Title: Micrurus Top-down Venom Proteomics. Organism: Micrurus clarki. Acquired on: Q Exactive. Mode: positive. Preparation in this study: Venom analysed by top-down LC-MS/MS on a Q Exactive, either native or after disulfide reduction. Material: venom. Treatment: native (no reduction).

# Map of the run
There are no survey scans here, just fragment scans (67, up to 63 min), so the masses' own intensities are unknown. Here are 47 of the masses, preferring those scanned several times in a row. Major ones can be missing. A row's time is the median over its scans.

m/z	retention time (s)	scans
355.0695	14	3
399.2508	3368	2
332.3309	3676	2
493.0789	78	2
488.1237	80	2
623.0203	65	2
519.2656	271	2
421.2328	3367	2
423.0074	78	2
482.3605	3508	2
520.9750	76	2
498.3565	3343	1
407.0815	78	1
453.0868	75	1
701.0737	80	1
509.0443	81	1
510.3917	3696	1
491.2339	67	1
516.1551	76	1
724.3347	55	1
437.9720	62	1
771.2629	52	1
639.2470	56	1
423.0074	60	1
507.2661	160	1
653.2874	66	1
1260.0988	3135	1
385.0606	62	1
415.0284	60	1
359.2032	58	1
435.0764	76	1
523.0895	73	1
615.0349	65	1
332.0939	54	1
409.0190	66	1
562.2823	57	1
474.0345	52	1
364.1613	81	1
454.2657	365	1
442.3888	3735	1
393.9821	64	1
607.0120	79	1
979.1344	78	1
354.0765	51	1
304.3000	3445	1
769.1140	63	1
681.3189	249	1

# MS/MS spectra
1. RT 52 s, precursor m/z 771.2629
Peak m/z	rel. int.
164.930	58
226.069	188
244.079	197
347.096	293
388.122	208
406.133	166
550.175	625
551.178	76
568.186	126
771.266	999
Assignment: Likely formula C28H48N2O21 ([M+Na]+, ion C28H48N2NaO21+). Confidence 0.97. Likely class: Organooxygen compounds.
Candidates for C28H48N2O21 [M+Na]+, with the chance of each:
CC(=O)NC1C(O)OC(CO)C(OC2OC(COC3OC(CO)C(O)C(O)C3NC(C)=O)C(O)C(OC3OC(CO)C(O)C(O)C3O)C2O)C1O: 0.08
alpha-Manp-(1->3)-Manp-(1->4)-GlcpNAc-(1->4)-GlcpNAc, CC(=O)NC1C(O)OC(CO)C(OC2OC(CO)C(OC3OC(CO)C(O)C(OC4OC(CO)C(O)C(O)C4O)C3O)C(O)C2NC(C)=O)C1O: 0.07
Glycan Man2a, CC(=O)NC1C(O)OC(CO)C(OC2OC(CO)C(OC3OC(COC4OC(CO)C(O)C(O)C4O)C(O)C(O)C3O)C(O)C2NC(C)=O)C1O: 0.06
CC(=O)NC1C(O)OC(CO)C(OC2OC(CO)C(O)C(OC3OC(CO)C(OC4OC(CO)C(O)C(O)C4NC(C)=O)C(O)C3O)C2O)C1O: 0.05
CC(=O)NC1C(O)OC(CO)C(OC2OC(CO)C(O)C(OC3OC(CO)C(O)C(O)C3NC(C)=O)C2OC2OC(CO)C(O)C(O)C2O)C1O (in silico): 0.05
something else: 0.69
Annotated peaks:
m/z 226.069 C8H13NNaO5+
m/z 244.079 C8H15NNaO6+
m/z 347.096 C12H20NaO10+
m/z 388.122 C14H23NNaO10+
m/z 406.133 C14H25NNaO11+
m/z 550.175 C20H33NNaO15+
m/z 568.186 C20H35NNaO16+
m/z 771.266 C28H48N2NaO21+ (precursor)

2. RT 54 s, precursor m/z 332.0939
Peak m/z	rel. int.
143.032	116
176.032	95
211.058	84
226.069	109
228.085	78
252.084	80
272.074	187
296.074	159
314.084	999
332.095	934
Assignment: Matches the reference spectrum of N-acetylneuraminate. Formula C11H19NO9, ion [M+Na]+, structure CC(=O)NC1C(O)CC(O)(C(=O)O)OC1C(O)C(O)CO. Compound class: Organic oxygen compounds / Organooxygen compounds.
Annotated peaks:
m/z 143.032 C4H8NaO4+
m/z 211.058 C8H12NaO5+
m/z 226.069 C8H13NNaO5+
m/z 228.085 C8H15NNaO5+
m/z 252.084 C10H15NNaO5+ (loss of CH4O4)
m/z 272.074 C9H15NNaO7+ (loss of C2H4O2)
m/z 314.084 C11H17NNaO8+ (loss of H2O)
m/z 332.095 C11H19NNaO9+ (precursor)

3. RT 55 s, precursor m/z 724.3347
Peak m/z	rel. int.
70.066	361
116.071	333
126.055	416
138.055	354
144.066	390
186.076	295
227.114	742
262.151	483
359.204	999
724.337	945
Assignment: Likely formula C28H49N7O15 ([M+H]+, ion C28H50N7O15+). Confidence 0.93.
Annotated peaks:
m/z 70.066 C4H8N+
m/z 116.071 C5H10NO2+
m/z 126.055 C6H8NO2+
m/z 138.055 C7H8NO2+
m/z 144.066 C6H10NO3+
m/z 186.076 C8H12NO4+
m/z 227.114 C9H15N4O3+
m/z 262.151 C9H20N5O4+
m/z 359.204 C14H27N6O5+
m/z 724.337 C28H50N7O15+ (precursor)

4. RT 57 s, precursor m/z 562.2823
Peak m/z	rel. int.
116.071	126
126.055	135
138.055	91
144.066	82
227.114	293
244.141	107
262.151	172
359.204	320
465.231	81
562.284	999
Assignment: Likely formula C22H39N7O10 ([M+H]+, ion C22H40N7O10+). Confidence 1.00.
Candidates for C22H39N7O10 [M+H]+, with the chance of each:
CC(=O)NC1C(OCC(N)C(=O)NC(CCCNC(=N)N)C(=O)N2CCCC2C(=O)O)OC(CO)C(O)C1O (in silico): 0.18
something else: 0.82
Annotated peaks:
m/z 116.071 C5H10NO2+
m/z 126.055 C6H8NO2+
m/z 138.055 C7H8NO2+
m/z 144.066 C6H10NO3+
m/z 227.114 C9H15N4O3+
m/z 244.141 C9H18N5O3+
m/z 262.151 C9H20N5O4+
m/z 359.204 C14H27N6O5+
m/z 465.231 C17H33N6O9+ (loss of C5H7NO)
m/z 562.284 C22H40N7O10+ (precursor)

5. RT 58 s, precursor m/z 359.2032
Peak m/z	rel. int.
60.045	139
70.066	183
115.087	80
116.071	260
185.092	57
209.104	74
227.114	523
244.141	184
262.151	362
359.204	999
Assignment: Likely formula C14H26N6O5 ([M+H]+, ion C14H27N6O5+). Confidence 0.98. Likely class: Polypeptides.
Candidates for C14H26N6O5 [M+H]+, with the chance of each:
Ser-Arg-Pro, NC(N)=NCCCC(NC(=O)C(N)CO)C(=O)N1CCCC1C(=O)O: 0.48
something else: 0.52
Annotated peaks:
m/z 60.045 C2H6NO+
m/z 70.066 C4H8N+
m/z 115.087 C5H11N2O+
m/z 116.071 C5H10NO2+
m/z 185.092 C8H13N2O3+
m/z 209.104 C9H13N4O2+
m/z 227.114 C9H15N4O3+
m/z 244.141 C9H18N5O3+
m/z 262.151 C9H20N5O4+ (loss of C5H7NO)
m/z 359.204 C14H27N6O5+ (precursor)

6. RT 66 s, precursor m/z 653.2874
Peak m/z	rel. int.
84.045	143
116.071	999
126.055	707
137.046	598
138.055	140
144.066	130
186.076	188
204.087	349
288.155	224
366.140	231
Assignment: Likely formula C26H44N4O15 ([M+H]+, ion C26H45N4O15+). Confidence 0.95. Likely class: Polypeptides.
Candidates for C26H44N4O15 [M+H]+, with the chance of each:
CC(=O)NC1C(OC(C)C(N)C(=O)NC(C)C(=O)N2CCCC2C(=O)O)OC(CO)C(O)C1OC1OC(CO)C(O)C(O)C1O (in silico): 0.18
something else: 0.82
Annotated peaks:
m/z 84.045 C4H6NO+
m/z 116.071 C5H10NO2+
m/z 126.055 C6H8NO2+
m/z 137.046 C5H5N4O+
m/z 138.055 C7H8NO2+
m/z 144.066 C6H10NO3+
m/z 186.076 C8H12NO4+
m/z 204.087 C8H14NO5+
m/z 288.155 C12H22N3O5+
m/z 366.140 C14H24NO10+

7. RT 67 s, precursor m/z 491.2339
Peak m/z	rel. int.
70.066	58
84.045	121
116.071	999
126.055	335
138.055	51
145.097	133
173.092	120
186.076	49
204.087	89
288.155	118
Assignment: Likely formula C20H34N4O10 ([M+H]+, ion C20H35N4O10+). Confidence 1.00. Likely class: Carboxylic acids and derivatives.
Candidates for C20H34N4O10 [M+H]+, with the chance of each:
CC(=O)NC1C(OC(C)C(N)C(=O)NC(C)C(=O)N2CCCC2C(=O)O)OC(CO)C(O)C1O (in silico): 0.18
something else: 0.82
Annotated peaks:
m/z 70.066 C4H8N+
m/z 84.045 C4H6NO+
m/z 116.071 C5H10NO2+
m/z 126.055 C6H8NO2+
m/z 138.055 C7H8NO2+
m/z 145.097 C6H13N2O2+
m/z 173.092 C7H13N2O3+
m/z 186.076 C8H12NO4+
m/z 204.087 C8H14NO5+
m/z 288.155 C12H22N3O5+

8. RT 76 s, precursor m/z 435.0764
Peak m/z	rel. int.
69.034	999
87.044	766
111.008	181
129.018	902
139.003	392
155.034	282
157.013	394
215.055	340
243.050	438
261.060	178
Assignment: Likely formula C16H18O14 ([M+H]+, ion C16H19O14+). Confidence 0.74. Likely class: Carboxylic acids and derivatives.
Candidates for C16H18O14 [M+H]+, with the chance of each:
O=C(CC1(O)CC(=O)OC1=O)OCC(O)C(O)COC(=O)CC1(O)CC(=O)OC1=O (in silico): 0.07
O=C(O)CC(O)(CC(=O)OCC#CCOC(=O)CC(O)(CC(=O)O)C(=O)O)C(=O)O (in silico): 0.04
something else: 0.89
Annotated peaks:
m/z 69.034 C4H5O+
m/z 87.044 C4H7O2+
m/z 111.008 C5H3O3+
m/z 129.018 C5H5O4+
m/z 155.034 C7H7O4+
m/z 157.013 C6H5O5+
m/z 215.055 C9H11O6+
m/z 243.050 C10H11O7+
m/z 261.060 C10H13O8+

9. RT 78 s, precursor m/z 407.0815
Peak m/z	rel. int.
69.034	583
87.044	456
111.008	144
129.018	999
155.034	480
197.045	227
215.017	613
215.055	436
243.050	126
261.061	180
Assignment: Likely formula C15H18O13 ([M+H]+, ion C15H19O13+). Confidence 0.81.
Annotated peaks:
m/z 69.034 C4H5O+
m/z 87.044 C4H7O2+
m/z 111.008 C5H3O3+
m/z 129.018 C5H5O4+
m/z 155.034 C7H7O4+
m/z 197.045 C9H9O5+
m/z 215.055 C9H11O6+
m/z 243.050 C10H11O7+
m/z 261.061 C10H13O8+

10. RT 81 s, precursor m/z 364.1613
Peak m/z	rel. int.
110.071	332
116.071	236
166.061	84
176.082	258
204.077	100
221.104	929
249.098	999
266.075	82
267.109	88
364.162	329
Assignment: Putatively Pglu-his-pro (C16H21N5O5, [M+H]+): [nH]1cncc1CC(NC(=O)C1CCC(=O)N1)C(=O)N1CCCC1C(=O)O. Class: Organic Polymers / Polypeptides.
Annotated peaks:
m/z 110.071 C5H8N3+ histidine immonium
m/z 116.071 C5H10NO2+
m/z 166.061 C7H8N3O2+
m/z 176.082 C9H10N3O+
m/z 204.077 C10H10N3O2+
m/z 221.104 C10H13N4O2+ (*C(Cc1cnc[nH]1)NC(=O)C1CCC(=O)N1)
m/z 249.098 C11H13N4O3+
m/z 267.109 C11H15N4O4+ (loss of C5H7NO)
m/z 364.162 C16H22N5O5+ (precursor)

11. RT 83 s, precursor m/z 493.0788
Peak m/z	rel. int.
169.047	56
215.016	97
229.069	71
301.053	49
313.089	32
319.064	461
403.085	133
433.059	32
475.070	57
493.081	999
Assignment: Likely formula C16H22O16 ([M+Na]+, ion C16H22NaO16+). Confidence 0.99. Likely class: Carboxylic acids and derivatives.
Candidates for C16H22O16 [M+Na]+, with the chance of each:
O=C(O)CC(O)(CC(=O)OCC(O)C(O)COC(=O)CC(O)(CC(=O)O)C(=O)O)C(=O)O (in silico): 0.18
O=C(O)CC(O)(CC(=O)OCC(O)C(CO)OC(=O)CC(O)(CC(=O)O)C(=O)O)C(=O)O (in silico): 0.03
something else: 0.79
Annotated peaks:
m/z 169.047 C6H10NaO4+
m/z 215.016 C6H8NaO7+
m/z 229.069 C8H14NaO6+
m/z 301.053 C10H14NaO9+
m/z 313.089 C12H18NaO8+
m/z 319.064 C10H16NaO10+
m/z 403.085 C14H20NaO12+ (loss of C2H2O4)
m/z 433.059 C14H18NaO14+ (loss of C2H4O2)
m/z 475.070 C16H20NaO15+ (loss of H2O)
m/z 493.081 C16H22NaO16+ (precursor)

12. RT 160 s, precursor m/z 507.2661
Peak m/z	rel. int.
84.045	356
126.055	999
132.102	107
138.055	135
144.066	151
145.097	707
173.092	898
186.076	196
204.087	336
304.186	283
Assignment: Likely formula C21H38N4O10 ([M+H]+, ion C21H39N4O10+). Confidence 1.00.
Annotated peaks:
m/z 84.045 C4H6NO+
m/z 126.055 C6H8NO2+
m/z 132.102 C6H14NO2+
m/z 138.055 C7H8NO2+
m/z 144.066 C6H10NO3+
m/z 145.097 C6H13N2O2+
m/z 173.092 C7H13N2O3+
m/z 186.076 C8H12NO4+
m/z 204.087 C8H14NO5+
m/z 304.186 C13H26N3O5+

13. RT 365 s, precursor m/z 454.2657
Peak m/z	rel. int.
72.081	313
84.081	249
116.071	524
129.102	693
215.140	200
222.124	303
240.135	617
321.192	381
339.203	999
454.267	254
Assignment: Likely formula C21H35N5O6 ([M+H]+, ion C21H36N5O6+). Confidence 0.98.
Candidates for C21H35N5O6 [M+H]+, with the chance of each:
CC(C)C(NC(=O)C(CCCCN)NC(=O)C1CCC(=O)N1)C(=O)N1CCCC1C(=O)O (in silico): 0.21
something else: 0.79
Annotated peaks:
m/z 72.081 C4H10N+
m/z 84.081 C5H10N+
m/z 116.071 C5H10NO2+
m/z 129.102 C6H13N2O+
m/z 215.140 C10H19N2O3+
m/z 222.124 C11H16N3O2+
m/z 240.135 C11H18N3O3+
m/z 321.192 C16H25N4O3+
m/z 339.203 C16H27N4O4+
m/z 454.267 C21H36N5O6+ (precursor)

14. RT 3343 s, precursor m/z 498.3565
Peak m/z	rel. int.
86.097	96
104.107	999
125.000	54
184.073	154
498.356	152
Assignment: Likely formula C24H52NO7P ([M+H]+, ion C24H53NO7P+). Confidence 0.98. Likely class: Glycerophospholipids.
Annotated peaks:
m/z 86.097 C5H12N+
m/z 104.107 C5H14NO+
m/z 125.000 C2H6O4P+
m/z 184.073 C5H15NO4P+
m/z 498.356 C24H53NO7P+ (precursor)

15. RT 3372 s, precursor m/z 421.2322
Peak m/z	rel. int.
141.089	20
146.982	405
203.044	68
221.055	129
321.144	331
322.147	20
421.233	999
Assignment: Likely formula C18H39O7P ([M+Na]+, ion C18H39NaO7P+). Confidence 1.00. Likely class: Organic phosphoric acids and derivatives.
Candidates for C18H39O7P [M+Na]+, with the chance of each:
Tri(butoxyethyl)phosphate, CCCCOCCOP(=O)(OCCOCCCC)OCCOCCCC: 0.17
something else: 0.83
Annotated peaks:
m/z 141.089 C6H14NaO2+
m/z 146.982 C2H5NaO4P+
m/z 203.044 C6H13NaO4P+
m/z 221.055 C6H15NaO5P+
m/z 321.144 C12H27NaO6P+
m/z 421.233 C18H39NaO7P+ (precursor)

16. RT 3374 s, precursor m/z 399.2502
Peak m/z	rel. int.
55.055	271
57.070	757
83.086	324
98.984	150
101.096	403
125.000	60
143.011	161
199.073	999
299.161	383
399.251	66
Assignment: Comes out with scan 15, and the two masses fit one molecule, C18H39O7P, as [M+Na]+ there and [M+H]+ here. C18H39O7P, seen as [M+H]+; assigned to Tri(butoxyethyl)phosphate, CCCCOCCOP(=O)(OCCOCCCC)OCCOCCCC. Confidence 0.97. Likely class: Organic phosphoric acids and derivatives.
Candidates for C18H39O7P [M+H]+, with the chance of each:
Tri(butoxyethyl)phosphate, CCCCOCCOP(=O)(OCCOCCCC)OCCOCCCC: 0.97
something else: 0.03
Annotated peaks:
m/z 55.055 C4H7+
m/z 57.070 C4H9+ (*CCCC)
m/z 83.086 C6H11+
m/z 98.984 H4O4P+
m/z 101.096 C6H13O+ (*CCOCCCC)
m/z 125.000 C2H6O4P+
m/z 143.011 C2H8O5P+
m/z 199.073 C6H16O5P+
m/z 299.161 C12H28O6P+ (*OP(=O)(OCCOCCCC)OCCOCCCC)
m/z 399.251 C18H40O7P+ (precursor)

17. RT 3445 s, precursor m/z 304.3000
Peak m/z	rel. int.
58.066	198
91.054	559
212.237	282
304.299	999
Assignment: Benzododecinium, CCCCCCCCCCCC[N+](C)(C)Cc1ccccc1 or a close isomer (C21H38N, [M]+). Confidence 0.97. Likely class: Benzene and substituted derivatives.
Annotated peaks:
m/z 58.066 C3H8N+
m/z 91.054 C7H7+
m/z 212.237 C14H30N+ (loss of C7H8)
m/z 304.299 C21H38N+ (precursor)

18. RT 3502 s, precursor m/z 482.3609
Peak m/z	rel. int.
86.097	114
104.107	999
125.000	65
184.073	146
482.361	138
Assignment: [M+H]+ of LPC O-16:0, C24H52NO6P; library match, given at the level the spectrum supports. Compound class: ether lysophosphatidylcholine.
Annotated peaks:
m/z 86.097 C5H12N+
m/z 104.107 C5H14NO+
m/z 125.000 C2H6O4P+
m/z 184.073 C5H15NO4P+
m/z 482.361 C24H53NO6P+ (precursor)

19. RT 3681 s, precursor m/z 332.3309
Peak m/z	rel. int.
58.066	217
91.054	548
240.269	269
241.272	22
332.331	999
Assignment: Benzyl-dimethyl-tetradecylammonium, CCCCCCCCCCCCCC[N+](C)(C)Cc1ccccc1 or a close isomer (C23H42N, [M]+). Confidence 0.97. Likely class: Benzene and substituted derivatives.
Annotated peaks:
m/z 58.066 C3H8N+
m/z 91.054 C7H7+
m/z 240.269 C16H34N+ (loss of C7H8)
m/z 332.331 C23H42N+ (precursor)

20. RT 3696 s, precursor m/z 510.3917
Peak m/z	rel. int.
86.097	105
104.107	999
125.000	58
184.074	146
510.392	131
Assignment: C26H56NO6P, seen as [M+H]+: LPC O-18:0. Belongs to ether lysophosphatidylcholine.
Annotated peaks:
m/z 86.097 C5H12N+
m/z 104.107 C5H14NO+
m/z 125.000 C2H6O4P+
m/z 184.074 C5H15NO4P+
m/z 510.392 C26H57NO6P+ (precursor)

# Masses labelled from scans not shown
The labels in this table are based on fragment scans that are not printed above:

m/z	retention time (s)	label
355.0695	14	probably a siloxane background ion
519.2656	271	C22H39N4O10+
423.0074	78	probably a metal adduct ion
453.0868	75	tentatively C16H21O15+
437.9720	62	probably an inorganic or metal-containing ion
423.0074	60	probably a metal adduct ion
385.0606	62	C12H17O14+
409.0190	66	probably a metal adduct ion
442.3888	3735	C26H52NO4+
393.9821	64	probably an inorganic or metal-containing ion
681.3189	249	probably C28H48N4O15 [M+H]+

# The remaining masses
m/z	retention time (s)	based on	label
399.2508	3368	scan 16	Tri(butoxyethyl)phosphate, C18H39O7P [M+H]+, usually a lab contaminant
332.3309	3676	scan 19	Benzyl-dimethyl-tetradecylammonium or an isomer, C23H42N [M]+, usually a lab contaminant
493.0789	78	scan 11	probably C16H22O16 [M+Na]+
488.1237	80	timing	probably [M+NH4]+ of the molecule that gives 493.0789 (C16H22O16)
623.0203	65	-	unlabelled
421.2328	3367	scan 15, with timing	probably [M+Na]+ of the molecule that gives 399.2508 (Tri(butoxyethyl)phosphate), usually a lab contaminant
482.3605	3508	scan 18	putatively LPC O-16:0, C24H52NO6P [M+H]+
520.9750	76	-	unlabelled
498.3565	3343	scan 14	probably C24H52NO7P [M+H]+
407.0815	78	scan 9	probably C15H18O13 [M+H]+
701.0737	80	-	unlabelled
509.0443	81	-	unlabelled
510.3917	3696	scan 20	putatively LPC O-18:0, C26H56NO6P [M+H]+
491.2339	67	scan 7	probably C20H34N4O10 [M+H]+
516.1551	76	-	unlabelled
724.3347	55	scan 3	probably C28H49N7O15 [M+H]+
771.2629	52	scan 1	probably C28H48N2O21 [M+Na]+
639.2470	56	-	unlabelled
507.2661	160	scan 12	probably C21H38N4O10 [M+H]+
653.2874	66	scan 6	probably C26H44N4O15 [M+H]+
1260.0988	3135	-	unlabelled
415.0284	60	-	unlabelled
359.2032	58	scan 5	probably C14H26N6O5 [M+H]+
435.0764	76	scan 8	probably C16H18O14 [M+H]+
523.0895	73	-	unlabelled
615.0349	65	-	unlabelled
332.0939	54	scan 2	putatively N-acetylneuraminate, C11H19NO9 [M+Na]+
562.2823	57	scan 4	probably C22H39N7O10 [M+H]+
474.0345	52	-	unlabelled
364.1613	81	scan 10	putatively Pglu-his-pro, C16H21N5O5 [M+H]+
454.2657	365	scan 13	probably C21H35N5O6 [M+H]+
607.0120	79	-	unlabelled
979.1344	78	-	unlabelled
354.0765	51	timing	probably [M+2Na-H]+ of the molecule that gives 332.0939 (putatively N-acetylneuraminate)
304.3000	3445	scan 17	Benzododecinium or an isomer, C21H38N [M]+, usually a lab contaminant
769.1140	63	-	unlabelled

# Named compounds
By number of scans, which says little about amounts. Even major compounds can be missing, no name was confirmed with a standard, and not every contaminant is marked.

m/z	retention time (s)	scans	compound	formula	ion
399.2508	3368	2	Tri(butoxyethyl)phosphate, usually a lab contaminant	C18H39O7P	[M+H]+
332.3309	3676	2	Benzyl-dimethyl-tetradecylammonium or an isomer, usually a lab contaminant	C23H42N	[M]+
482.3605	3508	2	putatively LPC O-16:0	C24H52NO6P	[M+H]+
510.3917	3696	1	putatively LPC O-18:0	C26H56NO6P	[M+H]+
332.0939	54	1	putatively N-acetylneuraminate	C11H19NO9	[M+Na]+
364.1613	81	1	putatively Pglu-his-pro	C16H21N5O5	[M+H]+
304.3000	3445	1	Benzododecinium or an isomer, usually a lab contaminant	C21H38N	[M]+